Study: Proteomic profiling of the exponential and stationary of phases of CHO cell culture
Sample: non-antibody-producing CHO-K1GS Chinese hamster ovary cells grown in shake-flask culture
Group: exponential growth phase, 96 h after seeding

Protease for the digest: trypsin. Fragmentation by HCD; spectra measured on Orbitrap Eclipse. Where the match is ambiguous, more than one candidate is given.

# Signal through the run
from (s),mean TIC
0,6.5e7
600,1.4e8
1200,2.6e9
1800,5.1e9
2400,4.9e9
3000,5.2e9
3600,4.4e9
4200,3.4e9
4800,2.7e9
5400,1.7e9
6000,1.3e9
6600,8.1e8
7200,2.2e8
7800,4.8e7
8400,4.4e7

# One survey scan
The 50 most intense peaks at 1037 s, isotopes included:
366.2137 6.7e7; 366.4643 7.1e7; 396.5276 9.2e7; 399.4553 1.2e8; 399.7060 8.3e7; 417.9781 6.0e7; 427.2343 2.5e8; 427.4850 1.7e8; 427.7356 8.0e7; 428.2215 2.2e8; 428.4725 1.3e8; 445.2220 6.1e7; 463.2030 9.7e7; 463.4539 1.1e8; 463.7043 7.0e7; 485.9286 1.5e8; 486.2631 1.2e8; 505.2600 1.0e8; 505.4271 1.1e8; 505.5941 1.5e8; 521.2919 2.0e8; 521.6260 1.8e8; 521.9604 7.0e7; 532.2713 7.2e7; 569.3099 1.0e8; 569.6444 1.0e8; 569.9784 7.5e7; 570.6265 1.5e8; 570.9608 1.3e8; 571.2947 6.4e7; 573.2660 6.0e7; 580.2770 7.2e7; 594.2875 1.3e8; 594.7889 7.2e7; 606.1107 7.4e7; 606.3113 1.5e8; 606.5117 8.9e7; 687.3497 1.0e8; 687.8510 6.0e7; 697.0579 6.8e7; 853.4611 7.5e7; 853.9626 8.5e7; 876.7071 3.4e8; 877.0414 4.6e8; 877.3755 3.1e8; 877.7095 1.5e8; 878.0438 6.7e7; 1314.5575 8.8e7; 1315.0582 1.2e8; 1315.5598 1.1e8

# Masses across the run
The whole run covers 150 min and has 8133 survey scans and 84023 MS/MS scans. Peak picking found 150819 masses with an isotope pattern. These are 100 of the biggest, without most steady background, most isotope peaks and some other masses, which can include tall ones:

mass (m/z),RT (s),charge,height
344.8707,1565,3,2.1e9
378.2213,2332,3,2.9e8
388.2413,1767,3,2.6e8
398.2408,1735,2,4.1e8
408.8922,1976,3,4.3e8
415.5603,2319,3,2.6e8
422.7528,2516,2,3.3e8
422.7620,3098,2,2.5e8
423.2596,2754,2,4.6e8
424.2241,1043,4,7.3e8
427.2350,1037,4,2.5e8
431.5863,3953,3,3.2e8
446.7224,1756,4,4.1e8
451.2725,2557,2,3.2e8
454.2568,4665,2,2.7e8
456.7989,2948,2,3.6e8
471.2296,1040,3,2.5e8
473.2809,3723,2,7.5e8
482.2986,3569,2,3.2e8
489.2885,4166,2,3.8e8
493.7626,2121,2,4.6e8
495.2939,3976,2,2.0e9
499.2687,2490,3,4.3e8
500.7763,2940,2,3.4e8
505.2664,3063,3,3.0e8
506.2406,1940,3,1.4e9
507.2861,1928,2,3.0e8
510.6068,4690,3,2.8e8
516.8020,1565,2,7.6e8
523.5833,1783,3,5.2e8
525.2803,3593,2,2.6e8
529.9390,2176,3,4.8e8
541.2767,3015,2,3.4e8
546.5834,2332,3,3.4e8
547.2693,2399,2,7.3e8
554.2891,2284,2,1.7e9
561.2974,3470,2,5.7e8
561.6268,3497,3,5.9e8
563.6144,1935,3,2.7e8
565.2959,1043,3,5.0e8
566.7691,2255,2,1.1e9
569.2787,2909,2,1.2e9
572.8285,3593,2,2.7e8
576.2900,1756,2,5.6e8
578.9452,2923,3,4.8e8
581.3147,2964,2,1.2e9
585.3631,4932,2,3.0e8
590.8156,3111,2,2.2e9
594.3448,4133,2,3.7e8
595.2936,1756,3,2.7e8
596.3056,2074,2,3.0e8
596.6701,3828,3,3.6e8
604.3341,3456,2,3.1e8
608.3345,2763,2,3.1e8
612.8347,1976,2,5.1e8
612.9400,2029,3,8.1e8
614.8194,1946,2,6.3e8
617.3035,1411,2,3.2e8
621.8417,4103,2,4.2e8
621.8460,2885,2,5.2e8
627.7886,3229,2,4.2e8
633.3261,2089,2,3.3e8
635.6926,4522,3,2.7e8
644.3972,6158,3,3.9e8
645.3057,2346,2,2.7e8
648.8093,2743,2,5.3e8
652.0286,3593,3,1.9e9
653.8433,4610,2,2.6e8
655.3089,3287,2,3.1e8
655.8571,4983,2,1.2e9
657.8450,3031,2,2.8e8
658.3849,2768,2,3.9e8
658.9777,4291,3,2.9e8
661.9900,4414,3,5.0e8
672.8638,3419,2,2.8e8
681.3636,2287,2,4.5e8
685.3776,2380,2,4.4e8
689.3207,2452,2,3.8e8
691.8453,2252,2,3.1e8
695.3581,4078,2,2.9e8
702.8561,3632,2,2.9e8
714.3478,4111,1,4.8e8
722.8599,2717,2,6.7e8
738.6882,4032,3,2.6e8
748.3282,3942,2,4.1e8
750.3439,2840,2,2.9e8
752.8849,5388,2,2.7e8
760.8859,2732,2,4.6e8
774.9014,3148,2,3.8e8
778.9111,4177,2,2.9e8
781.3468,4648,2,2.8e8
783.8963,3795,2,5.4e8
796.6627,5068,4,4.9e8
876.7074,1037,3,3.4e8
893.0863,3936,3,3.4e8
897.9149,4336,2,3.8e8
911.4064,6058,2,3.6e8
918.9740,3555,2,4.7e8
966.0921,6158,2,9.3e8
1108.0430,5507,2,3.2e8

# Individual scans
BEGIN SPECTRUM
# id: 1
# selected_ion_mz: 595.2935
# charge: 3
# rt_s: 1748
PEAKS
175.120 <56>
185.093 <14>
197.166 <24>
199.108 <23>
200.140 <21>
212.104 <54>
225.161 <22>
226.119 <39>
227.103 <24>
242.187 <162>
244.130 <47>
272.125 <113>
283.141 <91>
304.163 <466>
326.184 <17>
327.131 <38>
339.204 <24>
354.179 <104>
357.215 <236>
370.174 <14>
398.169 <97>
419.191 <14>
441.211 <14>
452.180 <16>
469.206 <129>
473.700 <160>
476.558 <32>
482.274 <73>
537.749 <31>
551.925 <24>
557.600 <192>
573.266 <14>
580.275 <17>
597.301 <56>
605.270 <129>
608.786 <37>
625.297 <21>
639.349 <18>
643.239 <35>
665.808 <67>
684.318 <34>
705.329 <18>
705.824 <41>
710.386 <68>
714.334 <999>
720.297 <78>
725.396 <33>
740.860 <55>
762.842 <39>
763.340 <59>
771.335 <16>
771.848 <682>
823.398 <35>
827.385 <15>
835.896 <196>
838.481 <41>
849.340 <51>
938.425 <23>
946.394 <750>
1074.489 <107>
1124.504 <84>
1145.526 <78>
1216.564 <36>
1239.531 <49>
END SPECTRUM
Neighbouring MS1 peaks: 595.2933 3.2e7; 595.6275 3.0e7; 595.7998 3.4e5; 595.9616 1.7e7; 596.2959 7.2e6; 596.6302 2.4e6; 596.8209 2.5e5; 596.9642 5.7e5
Assignments:
y1	175.120
y2	304.163
y3	419.191
y4	605.270
y5	720.297
y6	849.340
y7	946.394
y7++	473.700
y8	1074.489
y8++	537.749
y9	1145.526
y9++	573.266
y10	1216.564
y10++	608.786
y11++	665.808
y12++	714.334
y12+++	476.558
y13++	771.848
y14++	835.896
y14+++	557.600
b2	242.187
b3	357.215
b6	639.349
b7	710.386
b8	838.481
b13++	740.860
y12-H2O++	705.329
y12-NH3++	705.824
y13-H2O++	762.842
y13-NH3++	763.340
y14-NH3++	827.385
b2-NH3	225.161
b3-H2O	339.204
internal PE-CO	199.108
internal AK	200.140
internal PN	212.104
internal PE	227.103
internal KD	244.130
internal PNA	283.141
internal DPN	327.131
internal PNAA	354.179
internal DPNA	398.169
internal PNAAK	482.274
internal PEDWD	643.239
First choice: IKDPNAAKPEDWDER [0.99]
From: a variant or close relative of Calreticulin (CALR, Q8K3H7)

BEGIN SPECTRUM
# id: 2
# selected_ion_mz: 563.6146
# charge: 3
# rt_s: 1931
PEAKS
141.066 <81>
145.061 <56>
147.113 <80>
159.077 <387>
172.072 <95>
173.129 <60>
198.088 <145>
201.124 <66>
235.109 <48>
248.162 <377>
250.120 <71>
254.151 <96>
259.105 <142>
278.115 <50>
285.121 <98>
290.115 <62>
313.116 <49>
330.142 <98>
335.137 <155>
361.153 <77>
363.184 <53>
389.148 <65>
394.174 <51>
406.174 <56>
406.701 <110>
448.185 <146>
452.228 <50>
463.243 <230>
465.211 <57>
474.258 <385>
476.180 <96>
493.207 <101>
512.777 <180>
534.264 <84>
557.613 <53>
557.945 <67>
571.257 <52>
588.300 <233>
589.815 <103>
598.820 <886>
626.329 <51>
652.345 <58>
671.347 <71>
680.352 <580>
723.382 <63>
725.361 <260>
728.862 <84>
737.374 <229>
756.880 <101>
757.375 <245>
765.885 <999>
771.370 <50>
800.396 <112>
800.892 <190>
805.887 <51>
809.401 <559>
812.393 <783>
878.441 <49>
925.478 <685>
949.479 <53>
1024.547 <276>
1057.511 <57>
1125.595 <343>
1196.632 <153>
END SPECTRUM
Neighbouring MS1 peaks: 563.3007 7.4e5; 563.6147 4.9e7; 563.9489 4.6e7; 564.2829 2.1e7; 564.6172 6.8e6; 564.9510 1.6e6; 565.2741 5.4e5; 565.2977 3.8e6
Assignments:
y1	147.113
y2	248.162
y4	474.258
y5	588.300
y6	725.361
y6++	363.184
y7	812.393
y7++	406.701
y8	925.478
y8++	463.243
y9	1024.547
y9++	512.777
y10	1125.595
y11	1196.632
y11++	598.820
y12++	680.352
y13++	737.374
y14++	765.885
y15++	809.401
b2	159.077
b4	330.142
b5	493.207
y11-H2O++	589.815
y12-H2O++	671.347
y13-NH3++	728.862
y14-H2O++	756.880
y14-NH3++	757.375
y15-H2O++	800.396
y15-NH3++	800.892
b2-H2O	141.066
b3-H2O	198.088
b4-NH3	313.116
b5-NH3	476.180
a5	465.211
p-H2O+++	557.613
p-NH3+++	557.945
internal SG	145.061
internal GN	172.072
internal TV-CO	173.129
internal TV	201.124
internal YA	235.109
internal NY-CO	250.120
internal SGN	259.105
internal NY	278.115
internal GNY	335.137
internal GNYA	406.174
internal ISHN	452.228
First choice: ASGNYATVISHNPETK [0.99]
From: Large ribosomal subunit protein uL2 (Rpl8, A0A8C2QD22)

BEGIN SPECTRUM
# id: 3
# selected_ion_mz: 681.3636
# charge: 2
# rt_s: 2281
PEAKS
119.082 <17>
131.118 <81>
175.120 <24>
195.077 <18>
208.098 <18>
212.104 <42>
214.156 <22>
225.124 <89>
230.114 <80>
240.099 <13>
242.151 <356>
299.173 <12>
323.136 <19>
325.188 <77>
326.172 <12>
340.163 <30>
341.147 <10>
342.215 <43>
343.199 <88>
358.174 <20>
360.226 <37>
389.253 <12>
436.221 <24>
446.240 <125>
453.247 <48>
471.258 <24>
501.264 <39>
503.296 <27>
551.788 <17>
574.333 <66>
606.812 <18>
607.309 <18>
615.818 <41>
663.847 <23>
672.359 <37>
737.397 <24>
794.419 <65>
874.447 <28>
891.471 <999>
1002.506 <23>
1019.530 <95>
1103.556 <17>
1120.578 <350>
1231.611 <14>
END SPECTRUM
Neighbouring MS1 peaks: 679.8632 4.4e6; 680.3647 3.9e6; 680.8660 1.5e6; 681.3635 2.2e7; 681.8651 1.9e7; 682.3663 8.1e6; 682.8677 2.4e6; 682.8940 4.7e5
Assignments:
y1	175.120
y3	389.253
y4	503.296
y5	574.333
y6	737.397
y7	794.419
y8	891.471
y8++	446.240
y9	1019.530
y10	1120.578
b2	242.151
b3	343.199
b4	471.258
y8-NH3	874.447
y9-NH3	1002.506
y9-H2O++	501.264
y10-NH3	1103.556
y10-H2O++	551.788
y11-NH3	1231.611
y11-H2O++	615.818
b2-NH3	225.124
b3-H2O	325.188
b3-NH3	326.172
b4-H2O	453.247
a2	214.156
p-H2O++	672.359
internal QT-H2O	212.104
internal QT	230.114
internal QTQ-H2O	340.163
internal QTQ	358.174
First choice: IQTQPGYANTLR [0.99]
From: Solute carrier family 25 member 3 (H671_1g3498, A0A061IK63)

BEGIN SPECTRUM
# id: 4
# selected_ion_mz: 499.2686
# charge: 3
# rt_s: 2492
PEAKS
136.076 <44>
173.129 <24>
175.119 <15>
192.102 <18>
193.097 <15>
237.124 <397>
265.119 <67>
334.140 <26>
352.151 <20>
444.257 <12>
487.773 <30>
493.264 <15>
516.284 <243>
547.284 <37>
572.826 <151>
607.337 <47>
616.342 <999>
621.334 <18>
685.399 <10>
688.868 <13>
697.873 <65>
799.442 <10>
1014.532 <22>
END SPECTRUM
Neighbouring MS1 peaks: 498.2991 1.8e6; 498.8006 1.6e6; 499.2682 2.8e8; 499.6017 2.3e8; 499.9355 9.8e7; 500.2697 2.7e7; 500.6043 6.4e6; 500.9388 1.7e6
Assignments:
y1	175.119
y5	547.284
y8++	444.257
y9++	487.773
y10++	516.284
y11++	572.826
y12++	616.342
y13++	697.873
b2	265.119
b3	352.151
y7-NH3	799.442
y10-NH3	1014.532
y12-H2O++	607.337
y13-H2O++	688.868
b3-H2O	334.140
a2	237.124
p-H2O+++	493.264
imm(Y)	136.076
First choice: TYSLGSALRPSTSR [0.99]
From: Vimentin (Vim, G3HHR3)

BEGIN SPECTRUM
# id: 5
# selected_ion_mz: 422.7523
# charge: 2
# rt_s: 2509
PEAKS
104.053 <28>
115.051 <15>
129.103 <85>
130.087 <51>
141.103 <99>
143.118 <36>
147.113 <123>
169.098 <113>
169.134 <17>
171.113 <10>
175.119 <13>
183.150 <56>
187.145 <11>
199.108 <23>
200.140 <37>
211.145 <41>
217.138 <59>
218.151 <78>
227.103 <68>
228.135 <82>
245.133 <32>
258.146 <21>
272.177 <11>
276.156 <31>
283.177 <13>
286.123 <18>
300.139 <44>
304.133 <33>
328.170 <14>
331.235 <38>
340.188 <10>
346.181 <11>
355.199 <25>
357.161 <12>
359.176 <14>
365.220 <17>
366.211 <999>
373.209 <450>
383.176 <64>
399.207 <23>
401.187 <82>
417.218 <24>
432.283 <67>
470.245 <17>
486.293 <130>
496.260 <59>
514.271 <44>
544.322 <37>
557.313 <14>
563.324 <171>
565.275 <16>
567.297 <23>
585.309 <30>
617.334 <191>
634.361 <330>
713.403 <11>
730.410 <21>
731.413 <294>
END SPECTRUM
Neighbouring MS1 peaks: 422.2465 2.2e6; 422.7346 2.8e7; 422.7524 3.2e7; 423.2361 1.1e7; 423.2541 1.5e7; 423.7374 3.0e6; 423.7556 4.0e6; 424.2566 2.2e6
Assignments:
y1	147.113
y2	218.151
y3	331.235
y4	432.283
y5	563.324
y6	634.361
y7	731.413
y7++	366.211
b2	211.145
b5	514.271
y1-H2O	129.103
y1-NH3	130.087
y2-H2O	200.140
y6-NH3	617.334
y7-H2O	713.403
b5-H2O	496.260
a2	183.150
internal PA-CO	141.103
internal PA	169.098
internal AMT-H2O	286.123
internal PAM	300.139
internal AMT	304.133
internal MTI-H2O	328.170
internal MTI	346.181
internal PAMT	401.187
internal AMTI	417.218
internal PAMTIA	585.309
imm(M)	104.053
First choice: IPAMTIAK [0.99]
From: 60 kDa heat shock protein, mitochondrial (HSPD1, P18687)
Probable second peptide in the scan: GGIMLPEK (2+, m/z 422.73): b2 115.051, b3 228.135, y2 276.156, b4 359.176, y3 373.209, y4 486.293

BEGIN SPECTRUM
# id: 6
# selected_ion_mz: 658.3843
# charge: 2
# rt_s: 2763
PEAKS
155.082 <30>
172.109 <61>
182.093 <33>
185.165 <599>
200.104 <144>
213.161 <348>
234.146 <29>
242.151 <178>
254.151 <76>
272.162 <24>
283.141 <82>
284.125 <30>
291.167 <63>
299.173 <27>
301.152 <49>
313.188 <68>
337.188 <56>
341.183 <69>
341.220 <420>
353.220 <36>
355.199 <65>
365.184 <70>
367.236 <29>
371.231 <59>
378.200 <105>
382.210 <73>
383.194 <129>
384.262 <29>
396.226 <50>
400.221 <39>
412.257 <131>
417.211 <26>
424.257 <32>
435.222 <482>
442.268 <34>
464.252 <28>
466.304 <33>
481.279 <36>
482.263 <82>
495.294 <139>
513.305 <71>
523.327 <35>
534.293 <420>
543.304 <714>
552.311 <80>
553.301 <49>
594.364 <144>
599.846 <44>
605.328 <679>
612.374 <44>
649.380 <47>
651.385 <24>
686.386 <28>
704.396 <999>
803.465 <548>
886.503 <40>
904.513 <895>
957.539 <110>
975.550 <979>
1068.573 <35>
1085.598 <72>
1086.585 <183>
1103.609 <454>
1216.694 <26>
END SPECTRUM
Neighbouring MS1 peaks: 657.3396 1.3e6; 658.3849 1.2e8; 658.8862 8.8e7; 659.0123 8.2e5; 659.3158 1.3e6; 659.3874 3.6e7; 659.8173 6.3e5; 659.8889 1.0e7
Assignments:
y2	234.146
y3	291.167
y4	378.200
y5	435.222
y6	534.293
y7	605.328
y8	704.396
y9	803.465
y10	904.513
y11	975.550
y12	1103.609
y12++	552.311
y13	1216.694
b2	213.161
b3	341.220
b4	412.257
b5	513.305
b6	612.374
y5-H2O	417.211
y8-H2O	686.386
y10-H2O	886.503
y11-H2O	957.539
y12-H2O	1085.598
y12-NH3	1086.585
y12-H2O++	543.304
y13-H2O++	599.846
b5-H2O	495.294
b6-H2O	594.364
a2	185.165
a4	384.262
p-H2O++	649.380
internal QA-CO	172.109
internal QA	200.104
internal LQ	242.151
internal ATV-H2O	254.151
internal ATV	272.162
internal QAT-H2O	283.141
internal QAT	301.152
internal LQA	313.188
internal ATVV	371.231
internal QATV	400.221
First choice: VLQATVVAVGSGSK [0.99]
From: 10 kDa heat shock protein, mitochondrial (H671_2g6480, A0A061ID29)

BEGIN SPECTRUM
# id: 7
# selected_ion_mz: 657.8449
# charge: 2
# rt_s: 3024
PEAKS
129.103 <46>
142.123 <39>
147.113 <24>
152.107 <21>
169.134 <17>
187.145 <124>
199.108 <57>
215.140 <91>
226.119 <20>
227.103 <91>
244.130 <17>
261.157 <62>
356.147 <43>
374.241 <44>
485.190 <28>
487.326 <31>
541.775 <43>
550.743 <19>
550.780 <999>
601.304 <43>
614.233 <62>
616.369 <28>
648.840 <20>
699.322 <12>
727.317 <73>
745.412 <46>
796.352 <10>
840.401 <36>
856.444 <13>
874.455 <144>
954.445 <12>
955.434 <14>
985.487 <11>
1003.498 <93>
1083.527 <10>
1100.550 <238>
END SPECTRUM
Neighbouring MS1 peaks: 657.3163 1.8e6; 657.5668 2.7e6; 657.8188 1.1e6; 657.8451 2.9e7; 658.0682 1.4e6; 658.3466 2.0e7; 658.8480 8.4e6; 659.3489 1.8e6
Assignments:
y1	147.113
y2	261.157
y3	374.241
y4	487.326
y5	616.369
y6	745.412
y7	874.455
y8	1003.498
y9	1100.550
y9++	550.780
y10++	601.304
b2	215.140
b6	699.322
y1-H2O	129.103
y2-NH3	244.130
y7-H2O	856.444
y8-H2O	985.487
y9-NH3	1083.527
y9-H2O++	541.775
a2	187.145
p-H2O++	648.840
internal TP	199.108
internal PE	227.103
internal PEE	356.147
internal PEEE	485.190
internal PEEEE	614.233
internal PEEEEI	727.317
First choice: LTPEEEEILNK [0.99]
From: 40S ribosomal protein S8 (Rps8, A0A8C2QPQ2)

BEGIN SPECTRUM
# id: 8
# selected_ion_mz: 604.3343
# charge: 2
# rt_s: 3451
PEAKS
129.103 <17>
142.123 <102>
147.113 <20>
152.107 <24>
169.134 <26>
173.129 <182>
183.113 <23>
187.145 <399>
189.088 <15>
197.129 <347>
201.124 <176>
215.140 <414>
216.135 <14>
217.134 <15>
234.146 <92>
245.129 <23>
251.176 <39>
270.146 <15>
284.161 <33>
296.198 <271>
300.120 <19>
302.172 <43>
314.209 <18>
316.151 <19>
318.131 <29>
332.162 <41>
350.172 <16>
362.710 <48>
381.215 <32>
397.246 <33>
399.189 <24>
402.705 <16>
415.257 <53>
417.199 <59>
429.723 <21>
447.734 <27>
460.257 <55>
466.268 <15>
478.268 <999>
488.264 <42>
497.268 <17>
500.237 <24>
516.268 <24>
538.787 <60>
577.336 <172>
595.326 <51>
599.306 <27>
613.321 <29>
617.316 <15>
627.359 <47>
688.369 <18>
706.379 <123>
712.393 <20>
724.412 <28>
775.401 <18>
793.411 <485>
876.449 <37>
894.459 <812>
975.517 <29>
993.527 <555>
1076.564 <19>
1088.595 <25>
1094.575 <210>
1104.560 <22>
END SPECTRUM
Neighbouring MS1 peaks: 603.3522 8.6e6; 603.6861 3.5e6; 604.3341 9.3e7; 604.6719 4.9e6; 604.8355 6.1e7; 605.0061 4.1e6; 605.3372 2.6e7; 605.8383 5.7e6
Assignments:
y1	147.113
y2	234.146
y3	381.215
y4	478.268
y5	577.336
y6	706.379
y7	793.411
y8	894.459
y8++	447.734
y9	993.527
y9++	497.268
y10	1094.575
b2	215.140
b3	314.209
b4	415.257
y1-H2O	129.103
y2-H2O	216.135
y4-H2O	460.257
y6-H2O	688.369
y7-H2O	775.401
y8-H2O	876.449
y9-H2O	975.517
y9-H2O++	488.264
y10-H2O	1076.564
y10-H2O++	538.787
b2-H2O	197.129
b3-H2O	296.198
b4-H2O	397.246
b6-H2O	613.321
b7-H2O	712.393
a2	187.145
p-H2O++	595.326
internal TV-CO	173.129
internal TV-H2O	183.113
internal TS	189.088
internal TV	201.124
internal PF-CO	217.134
internal PF	245.129
internal TVT-H2O	284.161
internal TSE-H2O	300.120
internal TVT	302.172
internal SEV	316.151
internal TSE	318.131
internal PFS	332.162
internal VTSE	417.199
First choice: ITVTSEVPFSK [0.99]
From: Large ribosomal subunit protein eL22 (Rpl22, A0A3L7IA10)

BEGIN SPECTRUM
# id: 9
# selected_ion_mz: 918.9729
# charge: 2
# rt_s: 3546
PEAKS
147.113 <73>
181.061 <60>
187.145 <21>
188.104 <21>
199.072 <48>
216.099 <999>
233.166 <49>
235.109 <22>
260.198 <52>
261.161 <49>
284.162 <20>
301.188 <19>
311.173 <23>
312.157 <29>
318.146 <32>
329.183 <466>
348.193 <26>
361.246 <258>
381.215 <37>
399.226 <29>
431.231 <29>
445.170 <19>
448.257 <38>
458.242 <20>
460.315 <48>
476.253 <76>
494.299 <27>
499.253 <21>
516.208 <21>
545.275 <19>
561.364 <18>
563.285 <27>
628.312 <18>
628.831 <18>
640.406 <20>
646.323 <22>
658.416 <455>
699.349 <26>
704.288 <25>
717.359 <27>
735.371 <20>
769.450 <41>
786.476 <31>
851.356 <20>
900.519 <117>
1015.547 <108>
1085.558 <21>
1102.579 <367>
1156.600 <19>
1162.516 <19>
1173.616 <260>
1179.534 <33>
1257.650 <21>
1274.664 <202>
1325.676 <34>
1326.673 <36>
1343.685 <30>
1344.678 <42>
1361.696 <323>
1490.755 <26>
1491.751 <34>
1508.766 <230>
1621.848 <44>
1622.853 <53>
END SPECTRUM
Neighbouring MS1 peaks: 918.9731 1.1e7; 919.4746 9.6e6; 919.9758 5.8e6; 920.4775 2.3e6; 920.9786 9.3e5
Assignments:
y1	147.113
y2	260.198
y3	361.246
y4	460.315
y5	561.364
y6	658.416
y7	786.476
y8	900.519
y9	1015.547
y10	1102.579
y11	1173.616
y12	1274.664
y13	1361.696
y14	1508.766
y15	1621.848
b2	216.099
b3	329.183
b4	476.253
b5	563.285
b7	735.371
b11	1179.534
y6-H2O	640.406
y7-NH3	769.450
y10-NH3	1085.558
y11-NH3	1156.600
y12-H2O++	628.831
y13-H2O	1343.685
y13-NH3	1344.678
y14-H2O	1490.755
y14-NH3	1491.751
b2-NH3	199.072
b3-H2O	311.173
b3-NH3	312.157
b4-H2O	458.242
b5-H2O	545.275
b6-H2O	646.323
b7-H2O	717.359
b11-NH3	1162.516
a2	188.104
a3	301.188
a4	448.257
internal IF-CO	233.166
internal FS	235.109
internal IF	261.161
internal IFS	348.193
internal PTVT	399.226
internal SDNQ	445.170
y15 isotope	1622.853
First choice: SQIFSTASDNQPTVTIK [0.99]
From: Endoplasmic reticulum chaperone BiP (HSPA5, G3I8R9)

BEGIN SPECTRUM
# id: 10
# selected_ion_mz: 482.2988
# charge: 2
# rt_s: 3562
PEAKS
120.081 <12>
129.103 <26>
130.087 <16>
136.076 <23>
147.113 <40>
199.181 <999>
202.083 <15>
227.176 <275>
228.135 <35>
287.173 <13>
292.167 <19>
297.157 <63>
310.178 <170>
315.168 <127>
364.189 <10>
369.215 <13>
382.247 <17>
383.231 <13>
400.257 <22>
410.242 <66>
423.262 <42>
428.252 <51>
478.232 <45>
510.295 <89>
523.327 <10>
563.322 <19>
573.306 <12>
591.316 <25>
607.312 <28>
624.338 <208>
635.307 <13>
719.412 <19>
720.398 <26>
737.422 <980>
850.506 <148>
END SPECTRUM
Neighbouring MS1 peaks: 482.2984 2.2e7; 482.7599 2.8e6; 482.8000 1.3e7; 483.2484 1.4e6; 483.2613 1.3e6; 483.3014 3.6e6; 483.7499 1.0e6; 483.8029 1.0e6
Assignments:
y1	147.113
y2	310.178
y3	423.262
y4	510.295
y5	624.338
y6	737.422
y6++	369.215
y7	850.506
b2	227.176
y1-H2O	129.103
y1-NH3	130.087
y2-H2O	292.167
y5-NH3	607.312
y6-H2O	719.412
y6-NH3	720.398
b5-H2O	523.327
a2	199.181
internal NS	202.083
internal IN	228.135
internal INS-H2O	297.157
internal INS	315.168
internal SLY	364.189
internal IINS	428.252
internal NSLY	478.232
imm(Y)	136.076
First choice: LIINSLYK [0.99]
From: Endoplasmin (Hsp90b1, G3HQM6)

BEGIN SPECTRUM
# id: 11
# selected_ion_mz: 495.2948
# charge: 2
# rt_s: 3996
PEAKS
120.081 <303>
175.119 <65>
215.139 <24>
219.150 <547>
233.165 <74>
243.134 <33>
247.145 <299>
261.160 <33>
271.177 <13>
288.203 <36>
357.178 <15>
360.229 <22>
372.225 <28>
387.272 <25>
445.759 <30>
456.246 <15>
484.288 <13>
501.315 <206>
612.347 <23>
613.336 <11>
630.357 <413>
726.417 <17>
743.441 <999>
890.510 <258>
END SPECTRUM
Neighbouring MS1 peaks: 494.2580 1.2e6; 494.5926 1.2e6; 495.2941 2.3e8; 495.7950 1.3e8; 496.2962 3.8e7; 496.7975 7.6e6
Assignments:
y1	175.119
y2	288.203
y3	387.272
y4	501.315
y5	630.357
y6	743.441
y6++	372.225
y7	890.510
y7++	445.759
b2	247.145
b3	360.229
y2-NH3	271.177
y4-NH3	484.288
y5-H2O	612.347
y5-NH3	613.336
y6-NH3	726.417
a2	219.150
internal LE-CO	215.139
internal FL-CO	233.165
internal LE	243.134
internal FL	261.160
internal LEN	357.178
internal LENV	456.246
imm(F)	120.081
First choice: VFLENVIR [0.99]
From: Histone H4 (I79_012827, G3HPV6)

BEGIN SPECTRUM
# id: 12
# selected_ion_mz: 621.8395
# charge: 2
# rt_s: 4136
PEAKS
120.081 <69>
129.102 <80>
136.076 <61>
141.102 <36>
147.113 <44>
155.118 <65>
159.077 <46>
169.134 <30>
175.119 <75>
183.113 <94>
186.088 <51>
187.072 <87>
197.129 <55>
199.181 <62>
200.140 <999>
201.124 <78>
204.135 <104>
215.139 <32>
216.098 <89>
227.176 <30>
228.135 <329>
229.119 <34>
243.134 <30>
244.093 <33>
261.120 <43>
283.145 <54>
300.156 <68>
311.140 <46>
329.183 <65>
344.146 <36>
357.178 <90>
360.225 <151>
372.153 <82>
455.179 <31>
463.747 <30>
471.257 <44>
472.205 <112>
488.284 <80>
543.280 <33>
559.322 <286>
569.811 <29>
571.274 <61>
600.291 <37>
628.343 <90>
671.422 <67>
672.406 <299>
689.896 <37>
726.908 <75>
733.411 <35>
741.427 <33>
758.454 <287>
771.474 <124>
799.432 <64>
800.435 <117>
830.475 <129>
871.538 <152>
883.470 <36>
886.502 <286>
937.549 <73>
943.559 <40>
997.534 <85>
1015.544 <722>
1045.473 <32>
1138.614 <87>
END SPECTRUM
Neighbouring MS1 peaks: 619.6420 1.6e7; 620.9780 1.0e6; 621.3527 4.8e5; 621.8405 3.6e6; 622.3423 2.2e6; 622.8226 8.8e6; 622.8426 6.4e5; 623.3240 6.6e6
Assignments:
y1	147.113
y2	204.135
y4	360.225
y5	488.284
y6	559.322
y7	672.406
y8	771.474
y9	886.502
y10	1015.544
b2	228.135
b3	357.178
b4	472.205
b5	571.274
y1-H2O	129.102
y5-NH3	471.257
y10-H2O	997.534
b4-NH3	455.179
a2	200.140
a3	329.183
a5	543.280
internal QG	186.088
internal IE-CO	215.139
internal IE	243.134
internal EDV	344.146
First choice: NIEDVIAQGVGK [0.99]
From: Large ribosomal subunit protein P2 (Rplp2, G3I3H2)

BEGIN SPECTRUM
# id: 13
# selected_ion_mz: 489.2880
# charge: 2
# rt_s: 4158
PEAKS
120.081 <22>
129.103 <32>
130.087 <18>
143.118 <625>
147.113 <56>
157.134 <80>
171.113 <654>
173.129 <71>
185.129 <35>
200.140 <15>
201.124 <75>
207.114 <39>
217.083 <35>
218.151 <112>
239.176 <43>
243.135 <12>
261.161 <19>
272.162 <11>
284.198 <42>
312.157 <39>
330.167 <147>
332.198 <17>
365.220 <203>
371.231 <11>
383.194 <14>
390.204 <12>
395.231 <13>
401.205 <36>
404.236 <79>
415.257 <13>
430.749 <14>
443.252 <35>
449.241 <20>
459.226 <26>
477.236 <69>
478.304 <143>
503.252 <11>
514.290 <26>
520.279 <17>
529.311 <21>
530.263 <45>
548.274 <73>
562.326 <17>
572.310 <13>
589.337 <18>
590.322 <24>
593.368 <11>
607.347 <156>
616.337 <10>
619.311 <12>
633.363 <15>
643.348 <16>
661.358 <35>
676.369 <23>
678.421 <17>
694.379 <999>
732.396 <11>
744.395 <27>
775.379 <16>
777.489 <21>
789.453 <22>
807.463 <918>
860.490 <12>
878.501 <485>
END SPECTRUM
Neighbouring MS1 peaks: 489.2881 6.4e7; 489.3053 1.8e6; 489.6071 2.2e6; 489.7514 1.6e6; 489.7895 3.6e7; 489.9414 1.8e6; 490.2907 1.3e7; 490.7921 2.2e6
Assignments:
y1	147.113
y2	218.151
y3	365.220
y4	478.304
y5	607.347
y6	694.379
y7	807.463
y7++	404.236
y8	878.501
b2	171.113
b3	284.198
b4	371.231
y1-H2O	129.103
y1-NH3	130.087
y2-H2O	200.140
y2-NH3	201.124
y5-H2O	589.337
y5-NH3	590.322
y6-H2O	676.369
y7-H2O	789.453
y7-H2O++	395.231
y8-H2O	860.490
y8-H2O++	430.749
a2	143.118
internal AI-CO	157.134
internal AI	185.129
internal SE	217.083
internal EL	243.135
internal LF	261.161
internal AIS	272.162
internal ISE-H2O	312.157
internal ISE	330.167
internal LFA	332.198
internal ELF	390.204
internal AISE	401.205
internal ISEL	443.252
internal SELF	477.236
imm(F)	120.081
First choice: VAISELFAK [0.99]
From: Nucleolin (Ncl, A0A8C2QPD9)

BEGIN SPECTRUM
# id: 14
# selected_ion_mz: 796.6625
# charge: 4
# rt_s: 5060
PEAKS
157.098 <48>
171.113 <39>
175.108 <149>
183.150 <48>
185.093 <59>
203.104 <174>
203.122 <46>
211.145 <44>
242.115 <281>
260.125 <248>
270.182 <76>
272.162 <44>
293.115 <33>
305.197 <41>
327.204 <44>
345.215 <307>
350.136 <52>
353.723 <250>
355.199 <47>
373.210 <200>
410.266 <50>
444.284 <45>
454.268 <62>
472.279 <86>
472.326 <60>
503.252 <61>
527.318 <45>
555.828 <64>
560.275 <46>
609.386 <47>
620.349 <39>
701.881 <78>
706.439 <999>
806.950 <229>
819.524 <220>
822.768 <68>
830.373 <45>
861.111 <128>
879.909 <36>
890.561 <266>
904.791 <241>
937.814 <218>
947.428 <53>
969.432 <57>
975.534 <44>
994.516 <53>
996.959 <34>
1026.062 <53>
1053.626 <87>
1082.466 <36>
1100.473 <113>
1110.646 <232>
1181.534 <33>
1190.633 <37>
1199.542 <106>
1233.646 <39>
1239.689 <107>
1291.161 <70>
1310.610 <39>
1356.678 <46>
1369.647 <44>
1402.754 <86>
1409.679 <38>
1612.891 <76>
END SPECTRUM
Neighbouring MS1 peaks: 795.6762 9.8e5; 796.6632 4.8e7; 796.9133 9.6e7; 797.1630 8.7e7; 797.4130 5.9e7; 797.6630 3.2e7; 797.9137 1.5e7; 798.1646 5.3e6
Assignments:
y4	472.326
y5	609.386
y5++	305.197
y6	706.439
y6++	353.723
y7	819.524
y7++	410.266
y8	890.561
y9	1053.626
y9++	527.318
y10	1110.646
y10++	555.828
y11	1239.689
y11++	620.349
y12	1402.754
y12++	701.881
y14	1612.891
y14++	806.950
y17++	975.534
y18++	1026.062
y23++	1233.646
y23+++	822.768
y24++	1291.161
y24+++	861.111
y25+++	904.791
y26+++	937.814
y28+++	994.516
b2	203.104
b3	260.125
b4	373.210
b5	472.279
b2-H2O	185.093
b3-H2O	242.115
b4-H2O	355.199
b5-H2O	454.268
a2	175.108
a4	345.215
a5	444.284
internal GV	157.098
internal GI	171.113
internal PI-CO	183.150
internal PI	211.145
internal GIV	270.182
internal TGI	272.162
internal YE	293.115
internal YEG	350.136
internal PIYE	503.252
internal PIYEG	560.275
First choice: TTGIVMDSGDGVTHTVPIYEGYALPHAILR [0.99]
From: Actin, cytoplasmic 1 (ACTB, P48975)

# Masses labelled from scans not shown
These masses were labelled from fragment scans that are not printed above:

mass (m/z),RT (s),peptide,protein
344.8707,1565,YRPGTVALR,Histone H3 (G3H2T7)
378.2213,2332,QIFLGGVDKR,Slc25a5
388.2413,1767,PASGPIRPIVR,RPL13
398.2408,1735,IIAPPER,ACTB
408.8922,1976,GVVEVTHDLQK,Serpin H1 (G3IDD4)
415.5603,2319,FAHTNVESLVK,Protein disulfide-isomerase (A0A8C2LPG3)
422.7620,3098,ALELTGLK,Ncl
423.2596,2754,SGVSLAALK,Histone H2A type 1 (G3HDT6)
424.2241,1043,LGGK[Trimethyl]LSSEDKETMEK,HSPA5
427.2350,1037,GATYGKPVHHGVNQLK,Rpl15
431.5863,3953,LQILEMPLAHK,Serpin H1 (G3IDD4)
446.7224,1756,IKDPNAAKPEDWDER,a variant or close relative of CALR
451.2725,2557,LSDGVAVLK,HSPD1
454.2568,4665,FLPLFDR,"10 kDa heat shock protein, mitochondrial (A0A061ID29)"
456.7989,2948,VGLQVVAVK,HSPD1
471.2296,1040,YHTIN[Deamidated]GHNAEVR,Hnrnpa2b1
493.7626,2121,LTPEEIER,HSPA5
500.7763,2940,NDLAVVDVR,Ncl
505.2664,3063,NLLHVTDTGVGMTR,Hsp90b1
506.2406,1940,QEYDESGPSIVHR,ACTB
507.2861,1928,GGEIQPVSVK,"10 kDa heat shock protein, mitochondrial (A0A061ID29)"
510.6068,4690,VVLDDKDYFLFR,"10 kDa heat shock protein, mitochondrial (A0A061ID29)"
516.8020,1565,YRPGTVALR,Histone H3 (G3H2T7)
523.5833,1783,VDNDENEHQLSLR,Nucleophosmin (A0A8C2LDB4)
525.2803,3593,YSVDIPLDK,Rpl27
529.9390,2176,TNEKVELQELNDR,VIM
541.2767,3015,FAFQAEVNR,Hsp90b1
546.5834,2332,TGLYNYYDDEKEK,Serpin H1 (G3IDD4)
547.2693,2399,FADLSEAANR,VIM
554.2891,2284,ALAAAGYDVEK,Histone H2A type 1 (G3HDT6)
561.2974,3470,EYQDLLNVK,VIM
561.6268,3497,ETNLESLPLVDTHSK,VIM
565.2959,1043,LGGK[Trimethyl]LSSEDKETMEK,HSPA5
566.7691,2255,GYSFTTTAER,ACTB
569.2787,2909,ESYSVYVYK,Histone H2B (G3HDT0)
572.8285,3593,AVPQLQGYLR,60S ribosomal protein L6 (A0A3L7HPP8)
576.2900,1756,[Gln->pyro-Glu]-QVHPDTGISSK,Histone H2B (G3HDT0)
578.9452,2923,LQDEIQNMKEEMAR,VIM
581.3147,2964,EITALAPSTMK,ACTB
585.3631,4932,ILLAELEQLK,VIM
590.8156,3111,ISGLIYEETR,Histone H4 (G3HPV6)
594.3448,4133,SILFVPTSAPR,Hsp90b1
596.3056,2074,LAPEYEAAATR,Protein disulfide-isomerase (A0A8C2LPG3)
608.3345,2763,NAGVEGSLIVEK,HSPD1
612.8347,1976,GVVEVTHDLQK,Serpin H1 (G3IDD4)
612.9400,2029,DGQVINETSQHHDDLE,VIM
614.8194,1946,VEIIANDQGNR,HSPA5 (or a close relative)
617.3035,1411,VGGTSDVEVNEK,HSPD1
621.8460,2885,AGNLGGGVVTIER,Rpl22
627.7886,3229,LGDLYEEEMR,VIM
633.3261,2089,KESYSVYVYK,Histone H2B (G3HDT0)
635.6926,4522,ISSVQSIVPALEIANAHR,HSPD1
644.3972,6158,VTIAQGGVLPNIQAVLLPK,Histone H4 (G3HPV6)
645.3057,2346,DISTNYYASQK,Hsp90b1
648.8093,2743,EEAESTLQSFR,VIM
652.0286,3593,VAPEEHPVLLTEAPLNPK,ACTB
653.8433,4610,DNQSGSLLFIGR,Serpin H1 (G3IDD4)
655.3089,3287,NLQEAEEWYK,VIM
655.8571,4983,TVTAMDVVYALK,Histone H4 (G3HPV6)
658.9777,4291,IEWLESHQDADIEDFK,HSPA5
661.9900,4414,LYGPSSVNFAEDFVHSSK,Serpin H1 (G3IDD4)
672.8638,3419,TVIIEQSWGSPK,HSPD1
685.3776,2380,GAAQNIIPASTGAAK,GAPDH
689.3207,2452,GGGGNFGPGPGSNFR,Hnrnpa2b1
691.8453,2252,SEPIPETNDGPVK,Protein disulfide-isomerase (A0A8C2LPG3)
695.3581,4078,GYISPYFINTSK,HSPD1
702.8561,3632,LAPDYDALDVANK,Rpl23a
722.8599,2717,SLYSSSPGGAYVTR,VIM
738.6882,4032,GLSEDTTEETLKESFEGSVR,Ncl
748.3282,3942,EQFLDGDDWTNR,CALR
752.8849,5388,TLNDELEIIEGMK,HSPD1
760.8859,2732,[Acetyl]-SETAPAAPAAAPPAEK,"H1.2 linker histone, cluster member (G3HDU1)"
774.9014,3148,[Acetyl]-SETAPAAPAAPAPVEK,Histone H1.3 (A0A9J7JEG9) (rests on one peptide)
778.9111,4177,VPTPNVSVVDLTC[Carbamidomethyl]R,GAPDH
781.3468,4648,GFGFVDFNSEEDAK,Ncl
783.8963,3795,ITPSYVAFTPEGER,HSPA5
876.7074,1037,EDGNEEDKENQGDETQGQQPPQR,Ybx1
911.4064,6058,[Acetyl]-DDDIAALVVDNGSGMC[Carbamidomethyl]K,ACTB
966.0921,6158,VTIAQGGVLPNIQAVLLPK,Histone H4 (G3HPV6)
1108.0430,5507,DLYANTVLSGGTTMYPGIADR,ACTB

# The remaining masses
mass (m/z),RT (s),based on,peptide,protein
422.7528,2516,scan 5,IPAMTIAK,HSPD1
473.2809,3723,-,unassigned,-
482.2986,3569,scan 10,LIINSLYK,Hsp90b1
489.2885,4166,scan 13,VAISELFAK,Ncl
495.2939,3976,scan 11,VFLENVIR,Histone H4 (G3HPV6)
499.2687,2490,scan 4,TYSLGSALRPSTSR,Vim
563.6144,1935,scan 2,ASGNYATVISHNPETK,Rpl8
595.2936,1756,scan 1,IKDPNAAKPEDWDER,a variant or close relative of CALR
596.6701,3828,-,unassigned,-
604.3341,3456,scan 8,ITVTSEVPFSK,Rpl22
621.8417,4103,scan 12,NIEDVIAQGVGK,Rplp2
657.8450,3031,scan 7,LTPEEEEILNK,Rps8
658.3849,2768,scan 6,VLQATVVAVGSGSK,"10 kDa heat shock protein, mitochondrial (A0A061ID29)"
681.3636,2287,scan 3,IQTQPGYANTLR,Solute carrier family 25 member 3 (A0A061IK63)
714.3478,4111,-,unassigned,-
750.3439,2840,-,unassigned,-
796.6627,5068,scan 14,TTGIVMDSGDGVTHTVPIYEGYALPHAILR,ACTB
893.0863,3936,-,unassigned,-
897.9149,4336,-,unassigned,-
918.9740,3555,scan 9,SQIFSTASDNQPTVTIK,HSPA5

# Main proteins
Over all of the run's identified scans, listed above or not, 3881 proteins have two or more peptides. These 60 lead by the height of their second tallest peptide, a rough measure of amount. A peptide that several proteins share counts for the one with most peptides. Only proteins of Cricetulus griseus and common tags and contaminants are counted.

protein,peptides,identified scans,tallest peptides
"Histone H4 (I79_012827, G3HPV6)",55,182,3.6e9 3.1e9 2.2e9
"Actin, cytoplasmic 1 (ACTB, P48975)",69,299,1.9e9 1.4e9 1.2e9
"Histone H3 (I79_004539, G3H2T7)",4,14,2.1e9 9.5e8 3.1e7
"Histone H2A type 1 (I79_008702, G3HDT6)",10,24,1.7e9 8.6e8 6.8e8
"Histone H2B (I79_008696, G3HDT0)",7,55,1.2e9 8.1e8 5.6e8
"Vimentin (VIM, P48670)",56,234,8.1e8 7.3e8 6.7e8
"Endoplasmic reticulum chaperone BiP (HSPA5, G3I8R9)",54,225,8.0e8 6.6e8 6.3e8
"Serpin H1 (I79_021710, G3IDD4)",49,124,5.1e8 5.0e8 3.4e8
"Endoplasmin (Hsp90b1, G3HQM6)",68,259,4.9e8 4.9e8 3.7e8
"Calreticulin (CALR, Q8K3H7)",34,115,4.1e8 4.1e8 1.8e8
"10 kDa heat shock protein, mitochondrial (H671_2g6480, A0A061ID29)",9,28,4.8e8 3.9e8 3.0e8
"60 kDa heat shock protein, mitochondrial (HSPD1, P18687)",59,323,3.7e8 3.6e8 3.3e8
"Glyceraldehyde-3-phosphate dehydrogenase (GAPDH, P17244)",28,156,4.4e8 3.6e8 2.9e8
"Heat shock cognate 71 kDa protein (HSPA8, P19378)",34,106,4.1e8 3.5e8 3.0e8
"Nucleolin (Ncl, A0A8C2QPD9)",42,116,3.8e8 3.4e8 2.8e8
"Elongation factor 1-alpha 1 (EEF1A1, P62629)",38,143,5.0e8 3.1e8 2.8e8
"Large ribosomal subunit protein eL22 (Rpl22, A0A3L7IA10)",6,23,5.2e8 3.1e8 5.4e7
Protein disulfide-isomerase (A0A8C2LPG3),52,139,3.1e8 3.0e8 2.6e8
"Trypsin (P00761, Sus scrofa), a common contaminant",7,27,5.6e8 3.0e8 2.3e8
"ADP/ATP translocase (Slc25a5, A0A8C2LJ81)",33,65,3.9e8 2.9e8 2.1e8
"Heterogeneous nuclear ribonucleoproteins A2/B1 (Hnrnpa2b1, A0A8C2MXI6)",29,73,3.8e8 2.5e8 1.7e8
"Y box protein 1 (Ybx1, A0A8C2LH34)",20,53,3.4e8 2.4e8 1.9e8
"60S ribosomal protein L6 (LOC100770677, A0A3L7HPP8)",22,45,2.7e8 2.2e8 1.8e8
"Large ribosomal subunit protein P2 (Rplp2, G3I3H2)",16,30,4.2e8 2.2e8 1.5e8
"ATP synthase subunit alpha (Atp5f1a, A0A061ICE4)",39,94,2.3e8 2.1e8 2.1e8
"Heat shock protein HSP 90-alpha (HSP90AA1, P46633)",40,69,2.3e8 2.1e8 1.5e8
"40S ribosomal protein S8 (Rps8, A0A8C2QPQ2)",12,22,2.8e8 2.0e8 8.7e7
"ATP synthase subunit beta (I79_013474, G3HRN0)",37,108,2.1e8 1.9e8 1.8e8
"Peptidyl-prolyl cis-trans isomerase A (PPIA, P14851)",16,67,2.5e8 1.9e8 1.9e8
"Protein disulfide-isomerase A6 (Pdia6, A0A8C2MCQ6)",26,66,2.4e8 1.9e8 1.7e8
"Large ribosomal subunit protein uL18 (Rpl5, A0A3L7HAC5)",21,47,2.1e8 1.9e8 6.7e7
"60S ribosomal protein L7a (LOC100763972, A0A8C2LK85)",22,39,2.1e8 1.9e8 9.7e7
"Large ribosomal subunit protein uL30 (Rpl7, A0A8C2QMC9)",21,43,2.1e8 1.8e8 1.2e8
"14-3-3 protein epsilon (LOC100753603, A0A8C2LRM9)",25,58,2.1e8 1.7e8 1.6e8
"Large ribosomal subunit protein eL13 (RPL13, Q9Z313)",11,22,2.6e8 1.7e8 1.4e8
"Small ribosomal subunit protein uS11 (RPS14, P62265)",11,21,1.8e8 1.7e8 8.3e7
"60S ribosomal protein L27 (Rpl27, A0A3L7H935)",9,18,2.6e8 1.7e8 1.5e8
"40S ribosomal protein S25 (Rps25, A0A061I1P3)",5,9,2.1e8 1.7e8 1.1e8
"Protein disulfide-isomerase (P4HB, Q8R4U2)",39,88,1.7e8 1.6e8 1.3e8
"Heterogeneous nuclear ribonucleoprotein A3 (Hnrnpa3, A0A8C2LP26)",21,50,1.9e8 1.6e8 1.5e8
"Ribosomal protein L15 (Rpl15, G3H1F4)",11,25,2.5e8 1.6e8 1.4e8
"60S ribosomal protein L18 isoform X2 (Rpl18, A0A9J7JUB5)",10,21,2.2e8 1.6e8 1.6e8
"Vimentin (Vim, G3HHR3)",4,18,4.3e8 1.6e8 3.3e7
"Small ribosomal subunit protein eS1 (Rps3a, G3HKG8)",22,49,1.8e8 1.5e8 1.1e8
"Small ribosomal subunit protein uS2 (Rpsa, P38982)",18,46,1.6e8 1.5e8 1.4e8
"Large ribosomal subunit protein uL2 (Rpl8, A0A8C2QD22)",11,34,2.7e8 1.5e8 6.9e7
"Large ribosomal subunit protein uL11 (Rpl12, A0A8C2M6V3)",7,22,1.5e8 1.5e8 9.6e7
"Large ribosomal subunit protein eL14 (Rpl14, A0A8C2L675)",7,18,1.9e8 1.5e8 1.0e8
"Small ribosomal subunit protein uS13 (Rps18, A0A3L7IKU4)",10,15,1.6e8 1.5e8 1.5e8
"Small ribosomal subunit protein uS10 (I79_017563, G3I2D3)",4,8,1.6e8 1.5e8 6.4e7
"Small ribosomal subunit protein uS5 (Rps2, G3HBP8)",3,6,1.9e8 1.5e8 3.1e6
"Heterogeneous nuclear ribonucleoprotein U (Hnrnpu, A0A8C2MT42)",49,87,1.5e8 1.4e8 1.3e8
"Protein disulfide-isomerase (H671_8g19557, A0A061HWS2)",43,85,1.6e8 1.4e8 1.3e8
"Prelamin-A/C (Lmna, A0A9J7J7R1)",50,78,2.4e8 1.4e8 1.2e8
"Small ribosomal subunit protein RACK1 (Rack1, A0A8C2MBB0)",27,70,1.5e8 1.4e8 1.1e8
"Heat shock protein 90 alpha (cytosolic), class B member 1 (LOC100754792, A0A8C2MUK8)",29,60,1.6e8 1.4e8 1.2e8
"Heterogeneous nuclear ribonucleoprotein A1 (Hnrnpa1, A0A8C2M0H3)",22,55,1.5e8 1.4e8 1.1e8
"Small ribosomal subunit protein uS3 (Rps3, A0A8C2QHB3)",20,38,2.0e8 1.4e8 1.1e8
"Large ribosomal subunit protein uL22 (LOC100769775, G3HMS8)",11,28,1.4e8 1.4e8 5.0e7
"Small ribosomal subunit protein uS4 (Rps9, A0A3L7H764)",18,26,1.7e8 1.4e8 1.1e8